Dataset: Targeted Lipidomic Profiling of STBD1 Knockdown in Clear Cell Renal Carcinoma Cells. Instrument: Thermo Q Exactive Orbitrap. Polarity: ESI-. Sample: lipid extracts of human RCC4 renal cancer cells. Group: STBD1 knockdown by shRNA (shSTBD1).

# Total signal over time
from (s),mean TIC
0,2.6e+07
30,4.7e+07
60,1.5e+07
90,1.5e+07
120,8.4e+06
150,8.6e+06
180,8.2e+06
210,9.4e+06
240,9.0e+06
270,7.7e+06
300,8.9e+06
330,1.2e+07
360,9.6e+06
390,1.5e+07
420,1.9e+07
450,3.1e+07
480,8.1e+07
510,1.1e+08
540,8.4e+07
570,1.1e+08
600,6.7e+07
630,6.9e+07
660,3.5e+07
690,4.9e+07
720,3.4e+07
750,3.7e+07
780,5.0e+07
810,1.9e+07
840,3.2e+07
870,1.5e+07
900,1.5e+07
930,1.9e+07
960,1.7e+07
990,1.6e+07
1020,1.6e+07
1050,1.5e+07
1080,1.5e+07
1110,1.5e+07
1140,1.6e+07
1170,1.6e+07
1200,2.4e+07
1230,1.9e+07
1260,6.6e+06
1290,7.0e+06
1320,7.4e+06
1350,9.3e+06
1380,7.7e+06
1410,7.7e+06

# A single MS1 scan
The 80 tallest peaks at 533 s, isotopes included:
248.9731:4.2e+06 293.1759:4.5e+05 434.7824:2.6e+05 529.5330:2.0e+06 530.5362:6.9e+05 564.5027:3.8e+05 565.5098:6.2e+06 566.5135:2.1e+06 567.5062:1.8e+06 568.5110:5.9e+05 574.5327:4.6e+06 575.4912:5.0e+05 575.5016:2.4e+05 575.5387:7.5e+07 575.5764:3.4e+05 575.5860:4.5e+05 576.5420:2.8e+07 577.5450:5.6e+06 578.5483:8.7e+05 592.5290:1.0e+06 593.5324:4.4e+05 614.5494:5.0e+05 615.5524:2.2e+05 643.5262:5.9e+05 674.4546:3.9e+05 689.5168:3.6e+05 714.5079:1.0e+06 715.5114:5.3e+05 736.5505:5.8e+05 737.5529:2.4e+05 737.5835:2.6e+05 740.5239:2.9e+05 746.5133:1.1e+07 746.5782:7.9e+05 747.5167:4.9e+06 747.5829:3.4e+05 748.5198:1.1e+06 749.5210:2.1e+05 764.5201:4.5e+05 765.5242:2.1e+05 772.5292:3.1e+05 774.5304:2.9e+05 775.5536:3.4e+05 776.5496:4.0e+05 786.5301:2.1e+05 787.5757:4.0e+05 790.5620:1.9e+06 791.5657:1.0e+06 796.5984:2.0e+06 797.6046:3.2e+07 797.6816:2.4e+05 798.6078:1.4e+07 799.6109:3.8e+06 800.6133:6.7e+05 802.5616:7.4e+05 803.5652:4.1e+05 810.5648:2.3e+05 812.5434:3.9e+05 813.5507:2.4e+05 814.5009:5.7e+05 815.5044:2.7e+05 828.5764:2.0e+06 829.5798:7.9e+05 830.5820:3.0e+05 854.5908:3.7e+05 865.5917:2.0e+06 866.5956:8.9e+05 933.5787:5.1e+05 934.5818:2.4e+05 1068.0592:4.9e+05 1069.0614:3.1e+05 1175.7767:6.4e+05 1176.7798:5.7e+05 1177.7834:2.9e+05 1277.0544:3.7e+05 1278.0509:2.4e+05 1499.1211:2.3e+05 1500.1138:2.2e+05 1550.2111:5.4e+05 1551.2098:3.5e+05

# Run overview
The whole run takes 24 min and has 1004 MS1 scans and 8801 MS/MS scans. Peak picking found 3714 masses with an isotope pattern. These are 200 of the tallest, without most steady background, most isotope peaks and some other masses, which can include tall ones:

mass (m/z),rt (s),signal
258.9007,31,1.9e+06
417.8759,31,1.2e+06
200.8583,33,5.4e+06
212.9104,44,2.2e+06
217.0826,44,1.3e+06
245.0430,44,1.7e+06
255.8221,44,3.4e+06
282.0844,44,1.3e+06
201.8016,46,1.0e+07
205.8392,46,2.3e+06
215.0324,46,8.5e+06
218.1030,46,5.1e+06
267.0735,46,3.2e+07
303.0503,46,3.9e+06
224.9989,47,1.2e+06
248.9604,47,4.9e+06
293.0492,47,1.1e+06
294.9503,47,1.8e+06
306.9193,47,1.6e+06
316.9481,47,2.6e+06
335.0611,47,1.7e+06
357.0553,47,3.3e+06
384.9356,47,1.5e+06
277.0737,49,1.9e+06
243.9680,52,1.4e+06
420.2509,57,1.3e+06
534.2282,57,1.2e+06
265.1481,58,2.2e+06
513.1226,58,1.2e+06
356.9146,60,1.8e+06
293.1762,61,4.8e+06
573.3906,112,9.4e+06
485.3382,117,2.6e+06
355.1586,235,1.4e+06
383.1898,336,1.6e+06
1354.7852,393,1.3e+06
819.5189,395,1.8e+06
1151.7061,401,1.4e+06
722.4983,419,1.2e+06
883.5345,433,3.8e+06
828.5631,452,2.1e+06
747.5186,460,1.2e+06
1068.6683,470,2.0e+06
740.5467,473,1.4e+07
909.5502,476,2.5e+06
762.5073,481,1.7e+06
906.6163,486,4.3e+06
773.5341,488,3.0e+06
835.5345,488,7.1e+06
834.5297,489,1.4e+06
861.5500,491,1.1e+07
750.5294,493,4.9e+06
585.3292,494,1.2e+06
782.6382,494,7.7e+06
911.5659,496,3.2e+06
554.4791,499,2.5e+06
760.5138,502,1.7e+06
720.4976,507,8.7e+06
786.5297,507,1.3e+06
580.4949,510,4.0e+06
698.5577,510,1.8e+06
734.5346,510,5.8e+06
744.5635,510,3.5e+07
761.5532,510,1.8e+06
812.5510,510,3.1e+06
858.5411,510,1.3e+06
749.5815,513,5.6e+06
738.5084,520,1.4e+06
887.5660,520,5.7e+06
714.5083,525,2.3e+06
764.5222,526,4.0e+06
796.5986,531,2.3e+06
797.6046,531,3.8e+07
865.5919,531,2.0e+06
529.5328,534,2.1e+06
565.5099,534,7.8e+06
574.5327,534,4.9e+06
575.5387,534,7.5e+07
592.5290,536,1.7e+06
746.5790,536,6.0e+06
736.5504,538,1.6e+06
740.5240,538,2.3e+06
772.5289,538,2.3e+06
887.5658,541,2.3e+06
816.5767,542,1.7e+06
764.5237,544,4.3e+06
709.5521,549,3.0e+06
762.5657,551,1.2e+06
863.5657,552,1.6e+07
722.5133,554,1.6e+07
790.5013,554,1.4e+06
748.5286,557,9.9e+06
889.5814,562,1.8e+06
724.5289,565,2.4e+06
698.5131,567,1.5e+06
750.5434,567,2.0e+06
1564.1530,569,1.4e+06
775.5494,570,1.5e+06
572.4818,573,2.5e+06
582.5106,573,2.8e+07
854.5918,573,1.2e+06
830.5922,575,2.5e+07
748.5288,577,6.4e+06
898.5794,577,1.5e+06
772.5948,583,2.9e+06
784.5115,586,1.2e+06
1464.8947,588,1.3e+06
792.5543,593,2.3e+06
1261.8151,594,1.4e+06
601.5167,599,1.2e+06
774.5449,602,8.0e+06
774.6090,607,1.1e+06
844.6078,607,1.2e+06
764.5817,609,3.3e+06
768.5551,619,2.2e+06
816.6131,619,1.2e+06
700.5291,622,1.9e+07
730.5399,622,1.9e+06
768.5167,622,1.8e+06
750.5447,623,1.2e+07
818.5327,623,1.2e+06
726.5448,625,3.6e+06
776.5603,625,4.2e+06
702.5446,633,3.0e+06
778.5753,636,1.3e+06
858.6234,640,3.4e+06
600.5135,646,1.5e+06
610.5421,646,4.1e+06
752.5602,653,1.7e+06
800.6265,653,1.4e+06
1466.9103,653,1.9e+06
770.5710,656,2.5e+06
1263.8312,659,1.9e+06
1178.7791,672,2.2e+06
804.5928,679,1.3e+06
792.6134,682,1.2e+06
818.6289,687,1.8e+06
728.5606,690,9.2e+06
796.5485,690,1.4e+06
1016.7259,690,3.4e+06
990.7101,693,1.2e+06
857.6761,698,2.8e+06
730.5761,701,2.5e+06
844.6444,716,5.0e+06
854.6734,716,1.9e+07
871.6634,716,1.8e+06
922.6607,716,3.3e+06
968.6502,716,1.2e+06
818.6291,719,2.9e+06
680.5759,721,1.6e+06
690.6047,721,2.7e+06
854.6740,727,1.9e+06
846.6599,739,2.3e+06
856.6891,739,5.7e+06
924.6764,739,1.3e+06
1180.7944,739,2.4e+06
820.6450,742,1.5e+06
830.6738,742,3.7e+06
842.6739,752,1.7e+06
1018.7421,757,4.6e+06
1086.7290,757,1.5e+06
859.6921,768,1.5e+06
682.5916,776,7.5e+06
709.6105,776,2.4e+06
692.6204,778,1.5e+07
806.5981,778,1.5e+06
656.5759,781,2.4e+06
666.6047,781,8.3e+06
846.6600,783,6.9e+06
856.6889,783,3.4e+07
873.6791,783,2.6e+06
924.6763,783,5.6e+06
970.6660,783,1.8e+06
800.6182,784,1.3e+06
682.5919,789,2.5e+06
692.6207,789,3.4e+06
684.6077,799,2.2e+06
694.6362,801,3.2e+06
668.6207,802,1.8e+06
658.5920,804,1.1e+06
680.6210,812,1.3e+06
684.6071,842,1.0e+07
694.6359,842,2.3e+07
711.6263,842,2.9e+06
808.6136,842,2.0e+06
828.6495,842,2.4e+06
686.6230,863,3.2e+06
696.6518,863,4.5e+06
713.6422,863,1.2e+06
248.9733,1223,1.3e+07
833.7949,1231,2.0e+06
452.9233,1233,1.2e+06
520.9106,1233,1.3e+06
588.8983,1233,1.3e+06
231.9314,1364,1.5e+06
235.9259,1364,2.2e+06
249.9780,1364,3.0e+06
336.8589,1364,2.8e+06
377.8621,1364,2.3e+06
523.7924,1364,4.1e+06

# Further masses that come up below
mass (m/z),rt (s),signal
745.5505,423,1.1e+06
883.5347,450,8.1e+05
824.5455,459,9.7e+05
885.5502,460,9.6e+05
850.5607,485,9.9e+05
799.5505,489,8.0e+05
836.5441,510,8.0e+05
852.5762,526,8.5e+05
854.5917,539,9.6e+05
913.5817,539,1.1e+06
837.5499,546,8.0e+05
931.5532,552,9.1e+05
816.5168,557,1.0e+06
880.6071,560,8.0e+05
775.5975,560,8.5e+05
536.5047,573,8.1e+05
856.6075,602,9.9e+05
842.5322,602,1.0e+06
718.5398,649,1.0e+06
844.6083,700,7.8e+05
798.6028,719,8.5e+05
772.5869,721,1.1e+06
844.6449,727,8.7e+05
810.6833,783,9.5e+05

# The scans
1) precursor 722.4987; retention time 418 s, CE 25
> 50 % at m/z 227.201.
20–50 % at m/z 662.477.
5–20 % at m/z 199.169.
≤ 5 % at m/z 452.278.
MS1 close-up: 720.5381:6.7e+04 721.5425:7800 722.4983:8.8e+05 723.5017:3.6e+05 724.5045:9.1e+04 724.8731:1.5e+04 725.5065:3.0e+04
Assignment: phosphatidylcholine; PC 14:0_14:0; C36H72NO8P; [M+HCOO]-. Branching and the place of the chain on the backbone are not determined.
Peak formulas, by exact mass:
- 662.477 C35H69NO8P-
- 452.278 C21H43NO7P-
- 227.201 C14H27O2-
- 199.169 C12H23O2-

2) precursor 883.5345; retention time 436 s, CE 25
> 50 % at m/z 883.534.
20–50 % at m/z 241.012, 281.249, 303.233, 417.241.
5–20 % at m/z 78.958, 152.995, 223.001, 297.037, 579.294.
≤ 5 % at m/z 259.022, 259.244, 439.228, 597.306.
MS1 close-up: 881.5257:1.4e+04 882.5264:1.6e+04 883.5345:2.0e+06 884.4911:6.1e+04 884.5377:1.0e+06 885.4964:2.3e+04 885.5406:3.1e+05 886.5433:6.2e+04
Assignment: Lipid: PI 18:1_20:4 (C47H81O13P, [M-H]-).
Peak formulas, by exact mass:
- 883.534 C47H80O13P- precursor
- 597.306 C27H50O12P-
- 579.294 C27H48O11P-
- 439.228 C30H31O3-
- 417.241 C21H38O6P-
- 303.233 C20H31O2-
- 297.037 C9H14O9P-
- 281.249 C18H33O2-
- 259.244 C19H31-
- 259.022 C6H12O9P-
- 241.012 C6H10O8P-
- 223.001 C6H8O7P-

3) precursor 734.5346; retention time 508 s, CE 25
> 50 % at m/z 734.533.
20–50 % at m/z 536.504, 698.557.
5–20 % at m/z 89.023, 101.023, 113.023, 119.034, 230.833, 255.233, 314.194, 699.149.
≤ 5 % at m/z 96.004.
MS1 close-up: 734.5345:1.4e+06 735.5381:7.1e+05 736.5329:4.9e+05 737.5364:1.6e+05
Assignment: Likely the lipid HexCer 34:1;O2 (C40H77NO8, [M+Cl]-).
Peak formulas, by exact mass:
- 734.533 C40H77ClNO8- precursor
- 698.557 C40H76NO8-
- 536.504 C34H66NO3-
- 255.233 C16H31O2-
- 119.034 C4H7O4-

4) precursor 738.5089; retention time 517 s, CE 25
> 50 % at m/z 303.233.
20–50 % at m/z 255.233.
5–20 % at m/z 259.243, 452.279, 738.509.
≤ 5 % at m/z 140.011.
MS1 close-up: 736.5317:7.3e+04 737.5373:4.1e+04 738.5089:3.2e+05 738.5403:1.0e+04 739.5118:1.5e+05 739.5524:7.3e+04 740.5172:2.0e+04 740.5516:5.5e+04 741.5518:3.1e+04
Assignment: Lipid: PE 16:0_20:4 (C41H74NO8P, [M-H]-).
Peak formulas, by exact mass:
- 738.509 C41H73NO8P- precursor
- 452.279 C21H43NO7P-
- 303.233 C20H31O2-
- 259.243 C19H31-
- 255.233 C16H31O2-

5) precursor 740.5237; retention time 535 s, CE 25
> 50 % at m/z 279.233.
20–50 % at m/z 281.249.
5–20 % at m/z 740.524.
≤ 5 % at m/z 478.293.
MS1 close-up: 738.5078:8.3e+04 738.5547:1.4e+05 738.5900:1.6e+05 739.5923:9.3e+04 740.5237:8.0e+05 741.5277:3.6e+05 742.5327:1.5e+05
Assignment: Level 3: PE 18:1_18:2 | C41H76NO8P | [M-H]-.
Peak formulas, by exact mass:
- 740.524 C41H75NO8P- precursor
- 478.293 C23H45NO7P-
- 281.249 C18H33O2-
- 279.233 C18H31O2-

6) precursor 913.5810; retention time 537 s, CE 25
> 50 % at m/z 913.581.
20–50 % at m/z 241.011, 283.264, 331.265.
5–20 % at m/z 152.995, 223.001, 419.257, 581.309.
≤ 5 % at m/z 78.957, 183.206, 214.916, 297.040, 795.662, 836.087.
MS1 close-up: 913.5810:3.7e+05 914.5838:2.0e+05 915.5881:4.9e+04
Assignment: phosphatidylinositol; PI 18:0_22:4; C49H87O13P; [M-H]-. Chain lengths come from the fragments; sn-positions and double-bond positions are open.
Peak formulas, by exact mass:
- 913.581 C49H86O13P- precursor
- 581.309 C27H50O11P-
- 419.257 C21H40O6P-
- 331.265 C22H35O2-
- 297.040 C16H9O6-
- 283.264 C18H35O2-
- 241.011 C6H10O8P-
- 223.001 C6H8O7P-
- 152.995 C3H6O5P-

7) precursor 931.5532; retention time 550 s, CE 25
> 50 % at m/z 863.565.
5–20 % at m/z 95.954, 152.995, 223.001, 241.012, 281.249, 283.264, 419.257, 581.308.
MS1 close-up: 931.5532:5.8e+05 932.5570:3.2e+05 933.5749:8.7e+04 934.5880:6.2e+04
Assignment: [M-H+HCOONa]- of PI 36:1, C45H85O13P. Another ion of the same compound would help confirm this.
Peak formulas, by exact mass:
- 581.308 C25H51NaO11P-
- 283.264 C18H35O2-
- 281.249 C18H33O2-

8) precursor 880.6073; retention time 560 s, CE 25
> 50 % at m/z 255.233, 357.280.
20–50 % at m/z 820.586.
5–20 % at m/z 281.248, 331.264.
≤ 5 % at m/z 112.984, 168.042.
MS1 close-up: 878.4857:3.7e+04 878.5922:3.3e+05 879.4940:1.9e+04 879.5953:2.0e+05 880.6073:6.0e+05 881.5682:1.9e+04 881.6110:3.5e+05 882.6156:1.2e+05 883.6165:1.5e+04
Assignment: Level 3: PC 16:0_24:5 | C48H86NO8P | [M+HCOO]-. Chain lengths come from the fragments; sn-positions and double-bond positions are open.
Peak formulas, by exact mass:
- 820.586 C47H83NO8P-
- 357.280 C24H37O2-
- 331.264 C22H35O2-
- 281.248 C18H33O2-
- 255.233 C16H31O2-
- 168.042 C4H11NO4P-

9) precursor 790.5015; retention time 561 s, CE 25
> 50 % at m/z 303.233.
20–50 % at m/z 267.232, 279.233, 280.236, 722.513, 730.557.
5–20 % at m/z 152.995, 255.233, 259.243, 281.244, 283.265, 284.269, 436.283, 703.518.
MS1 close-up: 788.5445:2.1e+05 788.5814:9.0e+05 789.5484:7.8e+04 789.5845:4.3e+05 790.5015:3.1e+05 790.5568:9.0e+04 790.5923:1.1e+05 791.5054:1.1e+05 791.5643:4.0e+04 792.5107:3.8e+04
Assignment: [M-H+HCOONa]- of PE O-36:5, C41H74NO7P. Another ion of the same compound would help confirm this.
Peak formulas, by exact mass:
- 722.513 C41H73NO7P-
- 303.233 C20H31O2-
- 283.265 C18H35O2-
- 279.233 C18H31O2-
- 267.232 C17H31O2-
- 259.243 C19H31-
- 255.233 C16H31O2-

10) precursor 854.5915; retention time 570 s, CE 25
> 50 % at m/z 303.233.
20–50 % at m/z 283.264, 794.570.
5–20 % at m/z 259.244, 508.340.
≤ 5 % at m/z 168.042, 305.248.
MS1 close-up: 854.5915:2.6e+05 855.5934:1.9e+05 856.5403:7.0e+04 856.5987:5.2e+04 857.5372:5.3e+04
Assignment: Fragments are those of a phosphatidylcholine. Mass fits PC 18:0_20:4, C46H84NO8P, as [M+HCOO]-.
Peak formulas, by exact mass:
- 794.570 C45H81NO8P-
- 508.340 C25H51NO7P-
- 305.248 C20H33O2-
- 303.233 C20H31O2-
- 283.264 C18H35O2-
- 259.244 C19H31-
- 168.042 C4H11NO4P-

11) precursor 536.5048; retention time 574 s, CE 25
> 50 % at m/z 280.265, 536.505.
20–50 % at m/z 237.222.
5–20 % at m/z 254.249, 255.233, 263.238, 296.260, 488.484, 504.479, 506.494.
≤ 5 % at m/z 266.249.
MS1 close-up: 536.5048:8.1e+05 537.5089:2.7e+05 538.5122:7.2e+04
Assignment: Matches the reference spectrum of Cer 34:1;O2: C34H67NO3, ion [M-H]-. Class: ceramide.
Peak formulas, by exact mass:
- 536.505 C34H66NO3- precursor
- 506.494 C33H64NO2-
- 504.479 C33H62NO2-
- 488.484 C33H62NO-
- 296.260 C18H34NO2-
- 280.265 C18H34NO-
- 263.238 C18H31O-
- 255.233 C16H31O2-
- 254.249 C16H32NO-
- 237.222 C16H29O-

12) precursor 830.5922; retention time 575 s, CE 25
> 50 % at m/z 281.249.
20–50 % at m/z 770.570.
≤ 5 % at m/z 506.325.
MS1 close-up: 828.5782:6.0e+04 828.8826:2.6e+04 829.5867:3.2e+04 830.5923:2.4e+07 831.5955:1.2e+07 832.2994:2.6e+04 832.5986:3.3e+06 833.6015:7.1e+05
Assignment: [M+HCOO]- of PC 18:1_18:1, C44H84NO8P (rule-based lipid annotation). Double-bond positions are not determined.
Peak formulas, by exact mass:
- 770.570 C43H81NO8P-
- 506.325 C25H49NO7P-
- 281.249 C18H33O2-

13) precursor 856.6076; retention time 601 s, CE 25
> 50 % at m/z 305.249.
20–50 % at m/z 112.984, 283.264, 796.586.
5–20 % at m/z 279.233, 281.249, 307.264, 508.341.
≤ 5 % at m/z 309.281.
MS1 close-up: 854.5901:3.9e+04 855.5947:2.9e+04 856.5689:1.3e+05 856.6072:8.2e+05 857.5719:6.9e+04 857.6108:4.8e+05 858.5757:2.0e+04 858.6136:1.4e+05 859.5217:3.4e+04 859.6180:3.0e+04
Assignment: phosphatidylcholine; PC 38:3; C46H86NO8P; [M+HCOO]-.
Peak formulas, by exact mass:
- 796.586 C45H83NO8P-
- 508.341 C25H51NO7P-
- 309.281 C20H37O2-
- 307.264 C20H35O2-
- 305.249 C20H33O2-
- 283.264 C18H35O2-
- 281.249 C18H33O2-
- 279.233 C18H31O2-

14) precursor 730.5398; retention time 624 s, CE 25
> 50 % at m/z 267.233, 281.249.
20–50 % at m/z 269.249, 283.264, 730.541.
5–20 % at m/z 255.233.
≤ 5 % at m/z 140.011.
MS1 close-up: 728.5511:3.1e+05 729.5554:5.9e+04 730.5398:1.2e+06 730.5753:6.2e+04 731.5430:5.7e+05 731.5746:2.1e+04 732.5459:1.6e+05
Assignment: PE 35:1, C40H78NO8P, [M-H]-; phosphatidylethanolamine by its class-specific fragments. Sum composition; the individual chains are not resolved.
Peak formulas, by exact mass:
- 730.541 C40H77NO8P- precursor
- 283.264 C18H35O2-
- 281.249 C18H33O2-
- 269.249 C17H33O2-
- 267.233 C17H31O2-
- 255.233 C16H31O2-
- 140.011 C2H7NO4P-

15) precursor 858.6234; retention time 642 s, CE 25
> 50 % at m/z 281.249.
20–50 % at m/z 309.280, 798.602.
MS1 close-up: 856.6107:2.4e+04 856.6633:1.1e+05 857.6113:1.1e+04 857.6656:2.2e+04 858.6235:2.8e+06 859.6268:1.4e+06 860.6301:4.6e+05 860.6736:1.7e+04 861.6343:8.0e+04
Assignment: [M+HCOO]- of PC 18:1_20:1, C46H88NO8P (rule-based lipid annotation).
Peak formulas, by exact mass:
- 798.602 C45H85NO8P-
- 309.280 C20H37O2-
- 281.249 C18H33O2-

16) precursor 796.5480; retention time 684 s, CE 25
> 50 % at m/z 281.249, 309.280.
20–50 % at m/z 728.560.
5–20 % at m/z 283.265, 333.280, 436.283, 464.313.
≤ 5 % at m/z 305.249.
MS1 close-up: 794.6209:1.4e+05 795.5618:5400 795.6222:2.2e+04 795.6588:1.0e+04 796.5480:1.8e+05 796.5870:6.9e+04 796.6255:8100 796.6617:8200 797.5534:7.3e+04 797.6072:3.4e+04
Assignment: Likely the lipid PE O-36:2 (C41H80NO7P, [M-H+HCOONa]-). Another ion of the same compound would help confirm this.
Peak formulas, by exact mass:
- 728.560 C41H79NO7P-
- 464.313 C21H48NNaO6P-
- 333.280 C22H37O2-
- 309.280 C20H37O2-
- 305.249 C20H33O2-
- 283.265 C18H35O2-
- 281.249 C18H33O2-

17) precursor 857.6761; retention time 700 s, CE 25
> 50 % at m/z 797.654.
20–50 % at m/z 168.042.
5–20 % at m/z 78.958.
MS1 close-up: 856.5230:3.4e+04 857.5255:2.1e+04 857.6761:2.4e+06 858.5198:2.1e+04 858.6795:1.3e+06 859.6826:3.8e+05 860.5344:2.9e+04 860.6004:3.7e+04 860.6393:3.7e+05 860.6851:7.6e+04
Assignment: [M+HCOO]- of SM 42:2;O2, C47H93N2O6P.
Peak formulas, by exact mass:
- 797.654 C46H90N2O6P-
- 168.042 C4H11NO4P-

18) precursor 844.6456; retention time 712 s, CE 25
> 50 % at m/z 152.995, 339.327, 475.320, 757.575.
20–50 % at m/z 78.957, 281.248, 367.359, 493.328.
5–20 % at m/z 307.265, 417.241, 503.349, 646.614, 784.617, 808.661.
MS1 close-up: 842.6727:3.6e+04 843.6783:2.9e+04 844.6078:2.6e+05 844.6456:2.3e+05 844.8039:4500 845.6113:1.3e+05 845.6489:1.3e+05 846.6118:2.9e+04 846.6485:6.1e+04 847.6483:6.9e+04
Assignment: Likely the lipid HexCer 42:2;O2 (C48H91NO8, [M+Cl]-). Another ion of the same compound would help confirm this. The spectrum may be mixed.
Peak formulas, by exact mass:
- 757.575 C44H82ClO7-
- 646.614 C42H80NO3-
- 475.320 C26H48ClO5-
- 417.241 C22H38ClO5-
- 367.359 C24H47O2-
- 339.327 C22H43O2-
- 307.265 C20H35O2-
- 281.248 C18H33O2-

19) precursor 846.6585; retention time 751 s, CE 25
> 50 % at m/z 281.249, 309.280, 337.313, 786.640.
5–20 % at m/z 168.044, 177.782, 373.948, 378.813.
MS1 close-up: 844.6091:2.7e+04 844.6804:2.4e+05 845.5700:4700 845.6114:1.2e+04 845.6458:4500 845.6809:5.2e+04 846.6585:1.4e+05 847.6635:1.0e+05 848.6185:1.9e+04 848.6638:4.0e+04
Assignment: A weak lead: PC O-38:1, C46H92NO7P, [M+HCOO]-.
Peak formulas, by exact mass:
- 786.640 C45H89NO7P-
- 309.280 C20H37O2-
- 281.249 C18H33O2-
- 168.044 C4H11NO4P-

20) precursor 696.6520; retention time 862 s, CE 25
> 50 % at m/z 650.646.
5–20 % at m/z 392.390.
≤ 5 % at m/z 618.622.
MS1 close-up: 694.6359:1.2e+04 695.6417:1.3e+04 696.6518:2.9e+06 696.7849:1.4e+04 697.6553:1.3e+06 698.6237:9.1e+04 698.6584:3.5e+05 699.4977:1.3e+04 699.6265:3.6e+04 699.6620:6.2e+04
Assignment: [M+HCOO]- of C42H85NO3. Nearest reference: Cer 42:0;O2; the fit is partial. Only the total of carbons and double bonds is known. Belongs to ceramide.
Peak formulas, by exact mass:
- 650.646 C42H84NO3-
- 392.390 C26H50NO-

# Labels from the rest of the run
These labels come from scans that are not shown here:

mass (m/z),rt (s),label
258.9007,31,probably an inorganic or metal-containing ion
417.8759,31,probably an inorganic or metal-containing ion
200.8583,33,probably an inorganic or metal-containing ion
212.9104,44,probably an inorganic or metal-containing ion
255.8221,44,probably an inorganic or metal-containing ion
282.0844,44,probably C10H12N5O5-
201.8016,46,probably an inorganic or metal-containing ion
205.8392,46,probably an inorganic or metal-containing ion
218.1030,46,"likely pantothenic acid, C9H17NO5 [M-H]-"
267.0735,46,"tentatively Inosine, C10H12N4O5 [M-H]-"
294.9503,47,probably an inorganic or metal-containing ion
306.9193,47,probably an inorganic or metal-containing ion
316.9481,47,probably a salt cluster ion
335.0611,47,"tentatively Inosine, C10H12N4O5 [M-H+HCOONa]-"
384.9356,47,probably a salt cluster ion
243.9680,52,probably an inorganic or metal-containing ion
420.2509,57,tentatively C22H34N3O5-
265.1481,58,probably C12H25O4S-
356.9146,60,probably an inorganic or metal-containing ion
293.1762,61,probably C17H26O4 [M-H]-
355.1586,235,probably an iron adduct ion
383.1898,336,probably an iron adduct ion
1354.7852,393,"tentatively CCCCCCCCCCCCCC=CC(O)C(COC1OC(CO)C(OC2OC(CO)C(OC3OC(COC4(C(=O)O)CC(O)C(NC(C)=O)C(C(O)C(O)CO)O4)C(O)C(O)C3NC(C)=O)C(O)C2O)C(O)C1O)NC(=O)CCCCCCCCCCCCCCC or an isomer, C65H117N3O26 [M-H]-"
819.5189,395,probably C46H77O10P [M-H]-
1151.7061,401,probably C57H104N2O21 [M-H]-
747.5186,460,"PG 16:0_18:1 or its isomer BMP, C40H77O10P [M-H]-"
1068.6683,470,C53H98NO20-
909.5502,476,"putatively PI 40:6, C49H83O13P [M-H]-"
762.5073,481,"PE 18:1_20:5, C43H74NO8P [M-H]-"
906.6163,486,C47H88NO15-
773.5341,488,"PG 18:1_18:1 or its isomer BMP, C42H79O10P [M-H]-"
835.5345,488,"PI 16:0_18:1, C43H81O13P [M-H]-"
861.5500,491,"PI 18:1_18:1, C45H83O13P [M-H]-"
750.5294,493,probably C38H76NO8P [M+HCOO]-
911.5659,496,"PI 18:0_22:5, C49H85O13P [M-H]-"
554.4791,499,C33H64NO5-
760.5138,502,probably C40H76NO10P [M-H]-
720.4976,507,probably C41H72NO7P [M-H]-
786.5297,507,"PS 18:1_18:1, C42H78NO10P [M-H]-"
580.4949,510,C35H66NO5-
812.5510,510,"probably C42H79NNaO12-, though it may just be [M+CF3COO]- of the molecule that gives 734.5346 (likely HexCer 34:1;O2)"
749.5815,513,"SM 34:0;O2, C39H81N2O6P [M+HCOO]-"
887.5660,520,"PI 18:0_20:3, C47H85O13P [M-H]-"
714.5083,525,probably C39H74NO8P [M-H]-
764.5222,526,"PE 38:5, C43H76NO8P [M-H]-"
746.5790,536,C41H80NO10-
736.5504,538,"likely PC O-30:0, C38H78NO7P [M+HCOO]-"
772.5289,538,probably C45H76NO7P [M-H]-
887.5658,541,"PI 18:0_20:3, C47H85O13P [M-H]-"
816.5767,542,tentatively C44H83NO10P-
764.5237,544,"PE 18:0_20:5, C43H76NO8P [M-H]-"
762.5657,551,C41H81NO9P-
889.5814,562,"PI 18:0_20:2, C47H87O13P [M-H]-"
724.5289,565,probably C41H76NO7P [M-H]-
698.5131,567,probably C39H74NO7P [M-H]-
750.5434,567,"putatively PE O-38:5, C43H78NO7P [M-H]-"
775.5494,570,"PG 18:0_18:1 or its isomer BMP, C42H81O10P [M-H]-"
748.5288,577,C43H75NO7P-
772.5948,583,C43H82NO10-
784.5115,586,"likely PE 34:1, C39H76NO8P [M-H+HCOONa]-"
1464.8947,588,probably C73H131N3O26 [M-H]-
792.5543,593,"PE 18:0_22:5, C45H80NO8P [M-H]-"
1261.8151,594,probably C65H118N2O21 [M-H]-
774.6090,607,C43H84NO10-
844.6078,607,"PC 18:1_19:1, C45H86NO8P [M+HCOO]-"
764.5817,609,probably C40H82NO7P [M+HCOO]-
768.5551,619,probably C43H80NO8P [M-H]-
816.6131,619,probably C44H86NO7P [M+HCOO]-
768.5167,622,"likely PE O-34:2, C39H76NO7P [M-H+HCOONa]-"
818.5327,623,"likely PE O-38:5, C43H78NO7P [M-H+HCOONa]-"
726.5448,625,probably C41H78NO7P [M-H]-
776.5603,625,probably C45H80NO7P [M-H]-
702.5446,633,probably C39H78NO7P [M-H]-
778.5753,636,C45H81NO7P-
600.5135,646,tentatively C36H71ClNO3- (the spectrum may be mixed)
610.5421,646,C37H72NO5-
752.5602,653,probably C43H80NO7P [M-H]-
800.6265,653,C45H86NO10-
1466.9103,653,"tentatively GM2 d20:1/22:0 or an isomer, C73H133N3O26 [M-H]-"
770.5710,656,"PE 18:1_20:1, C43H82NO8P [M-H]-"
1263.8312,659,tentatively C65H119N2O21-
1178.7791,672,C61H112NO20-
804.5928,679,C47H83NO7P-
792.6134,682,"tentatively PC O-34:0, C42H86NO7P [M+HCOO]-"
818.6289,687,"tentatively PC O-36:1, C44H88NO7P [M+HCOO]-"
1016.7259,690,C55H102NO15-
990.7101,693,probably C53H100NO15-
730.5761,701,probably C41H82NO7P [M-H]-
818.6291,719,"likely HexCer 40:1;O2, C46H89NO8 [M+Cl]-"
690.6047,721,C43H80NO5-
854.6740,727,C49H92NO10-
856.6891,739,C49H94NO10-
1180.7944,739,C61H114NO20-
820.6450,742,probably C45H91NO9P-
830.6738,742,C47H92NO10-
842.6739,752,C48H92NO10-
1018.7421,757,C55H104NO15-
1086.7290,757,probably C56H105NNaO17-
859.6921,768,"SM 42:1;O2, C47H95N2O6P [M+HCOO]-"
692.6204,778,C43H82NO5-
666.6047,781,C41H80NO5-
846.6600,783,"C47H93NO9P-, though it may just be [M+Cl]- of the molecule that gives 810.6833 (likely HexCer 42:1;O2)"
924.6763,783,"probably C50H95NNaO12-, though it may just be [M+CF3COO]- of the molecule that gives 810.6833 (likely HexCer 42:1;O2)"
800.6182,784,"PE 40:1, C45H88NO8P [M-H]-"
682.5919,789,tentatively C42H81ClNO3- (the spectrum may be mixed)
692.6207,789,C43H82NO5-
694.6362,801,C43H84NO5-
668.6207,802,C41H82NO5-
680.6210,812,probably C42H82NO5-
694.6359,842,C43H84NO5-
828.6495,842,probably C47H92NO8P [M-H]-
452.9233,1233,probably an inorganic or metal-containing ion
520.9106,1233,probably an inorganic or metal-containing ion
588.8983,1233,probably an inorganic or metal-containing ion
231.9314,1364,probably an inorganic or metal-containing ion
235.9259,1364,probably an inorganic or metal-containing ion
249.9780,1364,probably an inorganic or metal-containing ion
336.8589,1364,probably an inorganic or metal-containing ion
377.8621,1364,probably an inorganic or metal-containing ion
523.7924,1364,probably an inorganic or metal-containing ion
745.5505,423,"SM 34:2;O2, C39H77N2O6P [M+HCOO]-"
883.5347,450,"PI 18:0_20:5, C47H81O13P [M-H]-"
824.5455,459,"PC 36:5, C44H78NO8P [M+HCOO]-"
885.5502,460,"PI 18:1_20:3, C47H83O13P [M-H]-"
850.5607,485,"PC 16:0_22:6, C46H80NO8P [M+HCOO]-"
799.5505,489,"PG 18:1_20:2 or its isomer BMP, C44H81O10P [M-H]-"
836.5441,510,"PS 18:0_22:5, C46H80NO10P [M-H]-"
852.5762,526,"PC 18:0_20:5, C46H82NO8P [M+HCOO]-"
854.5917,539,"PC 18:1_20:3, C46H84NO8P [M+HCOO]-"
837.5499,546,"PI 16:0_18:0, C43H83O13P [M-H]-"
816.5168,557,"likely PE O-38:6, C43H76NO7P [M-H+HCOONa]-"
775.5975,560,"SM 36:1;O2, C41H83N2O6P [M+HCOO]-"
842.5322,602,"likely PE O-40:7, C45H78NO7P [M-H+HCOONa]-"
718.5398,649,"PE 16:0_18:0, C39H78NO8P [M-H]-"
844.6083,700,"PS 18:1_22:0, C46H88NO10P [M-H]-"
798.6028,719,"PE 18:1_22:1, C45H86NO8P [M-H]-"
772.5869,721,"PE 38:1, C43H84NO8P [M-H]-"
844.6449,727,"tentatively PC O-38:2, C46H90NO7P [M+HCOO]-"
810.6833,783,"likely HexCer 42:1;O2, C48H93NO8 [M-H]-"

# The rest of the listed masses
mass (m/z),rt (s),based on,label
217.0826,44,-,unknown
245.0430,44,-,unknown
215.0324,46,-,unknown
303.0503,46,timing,probably [M+Cl]- of the molecule that gives 267.0735 (tentatively Inosine)
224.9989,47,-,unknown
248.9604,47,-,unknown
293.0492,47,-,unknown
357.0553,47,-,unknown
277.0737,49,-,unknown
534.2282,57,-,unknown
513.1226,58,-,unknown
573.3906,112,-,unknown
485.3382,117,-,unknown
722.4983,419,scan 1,"PC 14:0_14:0, C36H72NO8P [M+HCOO]-"
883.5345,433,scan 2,"PI 18:1_20:4, C47H81O13P [M-H]-"
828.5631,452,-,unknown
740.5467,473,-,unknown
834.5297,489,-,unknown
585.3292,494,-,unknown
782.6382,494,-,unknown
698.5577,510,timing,probably [M-H]- of the molecule that gives 734.5346 (likely HexCer 34:1;O2)
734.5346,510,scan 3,"likely HexCer 34:1;O2, C40H77NO8 [M+Cl]-"
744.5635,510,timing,probably [M+HCOO]- of the molecule that gives 734.5346 (likely HexCer 34:1;O2)
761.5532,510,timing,probably [M+NO3]- of the molecule that gives 734.5346 (likely HexCer 34:1;O2)
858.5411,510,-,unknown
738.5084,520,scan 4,"PE 16:0_20:4, C41H74NO8P [M-H]-"
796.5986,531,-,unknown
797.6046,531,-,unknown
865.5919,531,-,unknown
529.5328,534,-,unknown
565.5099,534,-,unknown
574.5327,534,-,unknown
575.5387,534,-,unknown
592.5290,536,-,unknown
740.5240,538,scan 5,"PE 18:1_18:2, C41H76NO8P [M-H]-"
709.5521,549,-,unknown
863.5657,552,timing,probably [M-H]- of the molecule that gives 931.5532 (likely PI 36:1)
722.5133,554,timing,probably [M-H]- of the molecule that gives 790.5013 (likely PE O-36:5)
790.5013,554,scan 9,"likely PE O-36:5, C41H74NO7P [M-H+HCOONa]-"
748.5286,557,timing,probably [M-H]- of the molecule that gives 816.5168 (likely PE O-38:6)
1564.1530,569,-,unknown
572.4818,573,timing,probably [M+Cl]- of the molecule that gives 536.5047 (putatively Cer 34:1;O2)
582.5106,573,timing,probably [M+HCOO]- of the molecule that gives 536.5047 (putatively Cer 34:1;O2)
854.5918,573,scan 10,"PC 18:0_20:4, C46H84NO8P [M+HCOO]-"
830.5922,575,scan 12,"PC 18:1_18:1, C44H84NO8P [M+HCOO]-"
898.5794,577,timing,probably [M+HCOO+HCOONa]- of the molecule that gives 830.5922 (PC 18:1_18:1)
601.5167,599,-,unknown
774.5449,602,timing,probably [M-H]- of the molecule that gives 842.5322 (likely PE O-40:7)
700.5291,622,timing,probably [M-H]- of the molecule that gives 768.5167 (likely PE O-34:2)
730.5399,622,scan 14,"PE 35:1, C40H78NO8P [M-H]-"
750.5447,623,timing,probably [M-H]- of the molecule that gives 818.5327 (likely PE O-38:5)
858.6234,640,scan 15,"PC 18:1_20:1, C46H88NO8P [M+HCOO]-"
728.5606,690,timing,probably [M-H]- of the molecule that gives 796.5485 (likely PE O-36:2)
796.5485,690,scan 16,"likely PE O-36:2, C41H80NO7P [M-H+HCOONa]-"
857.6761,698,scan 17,"SM 42:2;O2, C47H93N2O6P [M+HCOO]-"
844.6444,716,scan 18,"likely HexCer 42:2;O2, C48H91NO8 [M+Cl]- (the spectrum may be mixed)"
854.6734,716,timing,probably [M+HCOO]- of the molecule that gives 844.6444 (likely HexCer 42:2;O2)
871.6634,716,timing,probably [M+NO3]- of the molecule that gives 844.6444 (likely HexCer 42:2;O2)
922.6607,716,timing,probably [M+CF3COO]- of the molecule that gives 844.6444 (likely HexCer 42:2;O2)
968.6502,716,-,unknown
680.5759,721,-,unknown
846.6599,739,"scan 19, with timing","tentatively PC O-38:1, C46H92NO7P [M+HCOO]-, though it may just be [M+Cl]- of the molecule that gives 856.6891 (C48H93NO8)"
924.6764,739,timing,probably [M+HCOO+HCOONa]- of the molecule that gives 856.6891 (C48H93NO8)
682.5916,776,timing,probably [M+Cl]- of the molecule that gives 692.6204 (C42H81NO3)
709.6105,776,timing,probably [M+NO3]- of the molecule that gives 692.6204 (C42H81NO3)
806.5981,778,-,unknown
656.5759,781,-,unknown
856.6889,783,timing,probably [M+HCOO]- of the molecule that gives 810.6833 (likely HexCer 42:1;O2)
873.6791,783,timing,probably [M+NO3]- of the molecule that gives 810.6833 (likely HexCer 42:1;O2)
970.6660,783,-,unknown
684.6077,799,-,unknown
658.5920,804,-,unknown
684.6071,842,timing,probably [M+Cl]- of the molecule that gives 694.6359 (C42H83NO3)
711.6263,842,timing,probably [M+NO3]- of the molecule that gives 694.6359 (C42H83NO3)
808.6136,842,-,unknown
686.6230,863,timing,probably [M+Cl]- of the molecule that gives 696.6518 (tentatively Cer 42:0;O2 or an isomer)
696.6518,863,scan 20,"tentatively Cer 42:0;O2 or an isomer, C42H85NO3 [M+HCOO]-"
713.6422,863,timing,probably [M+NO3]- of the molecule that gives 696.6518 (tentatively Cer 42:0;O2 or an isomer)
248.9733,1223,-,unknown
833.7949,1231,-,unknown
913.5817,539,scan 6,"PI 18:0_22:4, C49H87O13P [M-H]-"
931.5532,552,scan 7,"likely PI 36:1, C45H85O13P [M-H+HCOONa]-"
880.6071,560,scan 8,"PC 16:0_24:5, C48H86NO8P [M+HCOO]-"
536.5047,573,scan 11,"putatively Cer 34:1;O2, C34H67NO3 [M-H]-"
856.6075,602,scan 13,"PC 38:3, C46H86NO8P [M+HCOO]-"

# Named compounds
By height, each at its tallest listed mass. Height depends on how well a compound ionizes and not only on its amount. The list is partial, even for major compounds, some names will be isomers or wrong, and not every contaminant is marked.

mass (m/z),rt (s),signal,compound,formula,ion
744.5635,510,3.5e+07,likely HexCer 34:1;O2,C40H77NO8,probably [M+HCOO]-
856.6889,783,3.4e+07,likely HexCer 42:1;O2,C48H93NO8,probably [M+HCOO]-
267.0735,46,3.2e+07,tentatively Inosine,C10H12N4O5,[M-H]-
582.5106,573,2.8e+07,putatively Cer 34:1;O2,C34H67NO3,probably [M+HCOO]-
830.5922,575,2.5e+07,PC 18:1_18:1,C44H84NO8P,[M+HCOO]-
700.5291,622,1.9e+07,likely PE O-34:2,C39H76NO7P,probably [M-H]-
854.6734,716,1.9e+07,likely HexCer 42:2;O2 (the spectrum may be mixed),C48H91NO8,probably [M+HCOO]-
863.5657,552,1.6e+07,likely PI 36:1,C45H85O13P,probably [M-H]-
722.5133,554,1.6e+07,likely PE O-36:5,C41H74NO7P,probably [M-H]-
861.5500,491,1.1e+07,PI 18:1_18:1,C45H83O13P,[M-H]-
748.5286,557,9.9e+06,likely PE O-38:6,C43H76NO7P,probably [M-H]-
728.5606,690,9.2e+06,likely PE O-36:2,C41H80NO7P,probably [M-H]-
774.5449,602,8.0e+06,likely PE O-40:7,C45H78NO7P,probably [M-H]-
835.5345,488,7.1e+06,PI 16:0_18:1,C43H81O13P,[M-H]-
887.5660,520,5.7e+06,PI 18:0_20:3,C47H85O13P,[M-H]-
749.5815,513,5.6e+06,SM 34:0;O2,C39H81N2O6P,[M+HCOO]-
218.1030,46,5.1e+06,likely pantothenic acid,C9H17NO5,[M-H]-
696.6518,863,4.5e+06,tentatively Cer 42:0;O2 or an isomer,C42H85NO3,[M+HCOO]-
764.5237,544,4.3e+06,PE 18:0_20:5,C43H76NO8P,[M-H]-
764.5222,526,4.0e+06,PE 38:5,C43H76NO8P,[M-H]-
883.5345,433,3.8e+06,PI 18:1_20:4,C47H81O13P,[M-H]-
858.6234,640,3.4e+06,PC 18:1_20:1,C46H88NO8P,[M+HCOO]-
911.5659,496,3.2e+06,PI 18:0_22:5,C49H85O13P,[M-H]-
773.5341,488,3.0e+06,PG 18:1_18:1 or its isomer BMP,C42H79O10P,[M-H]-
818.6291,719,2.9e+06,likely HexCer 40:1;O2,C46H89NO8,[M+Cl]-
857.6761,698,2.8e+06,SM 42:2;O2,C47H93N2O6P,[M+HCOO]-
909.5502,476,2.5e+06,putatively PI 40:6,C49H83O13P,[M-H]-
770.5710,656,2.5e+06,PE 18:1_20:1,C43H82NO8P,[M-H]-
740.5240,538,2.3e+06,PE 18:1_18:2,C41H76NO8P,[M-H]-
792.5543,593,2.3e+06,PE 18:0_22:5,C45H80NO8P,[M-H]-
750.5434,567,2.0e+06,putatively PE O-38:5,C43H78NO7P,[M-H]-
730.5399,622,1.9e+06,PE 35:1,C40H78NO8P,[M-H]-
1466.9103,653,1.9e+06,tentatively GM2 d20:1/22:0 or an isomer,C73H133N3O26,[M-H]-
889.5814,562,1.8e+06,PI 18:0_20:2,C47H87O13P,[M-H]-
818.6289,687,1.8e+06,tentatively PC O-36:1,C44H88NO7P,[M+HCOO]-
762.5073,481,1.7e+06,PE 18:1_20:5,C43H74NO8P,[M-H]-
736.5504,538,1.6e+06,likely PC O-30:0,C38H78NO7P,[M+HCOO]-
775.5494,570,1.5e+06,PG 18:0_18:1 or its isomer BMP,C42H81O10P,[M-H]-
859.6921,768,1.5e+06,SM 42:1;O2,C47H95N2O6P,[M+HCOO]-
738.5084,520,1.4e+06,PE 16:0_20:4,C41H74NO8P,[M-H]-
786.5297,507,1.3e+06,PS 18:1_18:1,C42H78NO10P,[M-H]-
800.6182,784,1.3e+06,PE 40:1,C45H88NO8P,[M-H]-
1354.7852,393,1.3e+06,tentatively CCCCCCCCCCCCCC=CC(O)C(COC1OC(CO)C(OC2OC(CO)C(OC3OC(COC4(C(=O)O)CC(O)C(NC(C)=O)C(C(O)C(O)CO)O4)C(O)C(O)C3NC(C)=O)C(O)C2O)C(O)C1O)NC(=O)CCCCCCCCCCCCCCC or an isomer,C65H117N3O26,[M-H]-
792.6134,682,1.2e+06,tentatively PC O-34:0,C42H86NO7P,[M+HCOO]-
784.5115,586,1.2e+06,likely PE 34:1,C39H76NO8P,[M-H+HCOONa]-
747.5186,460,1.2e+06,PG 16:0_18:1 or its isomer BMP,C40H77O10P,[M-H]-
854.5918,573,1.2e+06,PC 18:0_20:4,C46H84NO8P,[M+HCOO]-
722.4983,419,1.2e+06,PC 14:0_14:0,C36H72NO8P,[M+HCOO]-
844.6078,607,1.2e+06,PC 18:1_19:1,C45H86NO8P,[M+HCOO]-
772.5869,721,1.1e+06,PE 38:1,C43H84NO8P,[M-H]-
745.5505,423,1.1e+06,SM 34:2;O2,C39H77N2O6P,[M+HCOO]-
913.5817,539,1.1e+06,PI 18:0_22:4,C49H87O13P,[M-H]-
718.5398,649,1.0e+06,PE 16:0_18:0,C39H78NO8P,[M-H]-
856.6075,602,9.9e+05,PC 38:3,C46H86NO8P,[M+HCOO]-
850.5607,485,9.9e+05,PC 16:0_22:6,C46H80NO8P,[M+HCOO]-
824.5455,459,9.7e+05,PC 36:5,C44H78NO8P,[M+HCOO]-
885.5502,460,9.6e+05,PI 18:1_20:3,C47H83O13P,[M-H]-
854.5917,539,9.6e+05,PC 18:1_20:3,C46H84NO8P,[M+HCOO]-
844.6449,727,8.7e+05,tentatively PC O-38:2,C46H90NO7P,[M+HCOO]-
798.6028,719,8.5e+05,PE 18:1_22:1,C45H86NO8P,[M-H]-
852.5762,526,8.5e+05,PC 18:0_20:5,C46H82NO8P,[M+HCOO]-
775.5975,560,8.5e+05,SM 36:1;O2,C41H83N2O6P,[M+HCOO]-
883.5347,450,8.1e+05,PI 18:0_20:5,C47H81O13P,[M-H]-
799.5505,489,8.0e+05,PG 18:1_20:2 or its isomer BMP,C44H81O10P,[M-H]-
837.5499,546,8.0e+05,PI 16:0_18:0,C43H83O13P,[M-H]-
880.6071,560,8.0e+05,PC 16:0_24:5,C48H86NO8P,[M+HCOO]-
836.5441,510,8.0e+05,PS 18:0_22:5,C46H80NO10P,[M-H]-
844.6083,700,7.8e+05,PS 18:1_22:0,C46H88NO10P,[M-H]-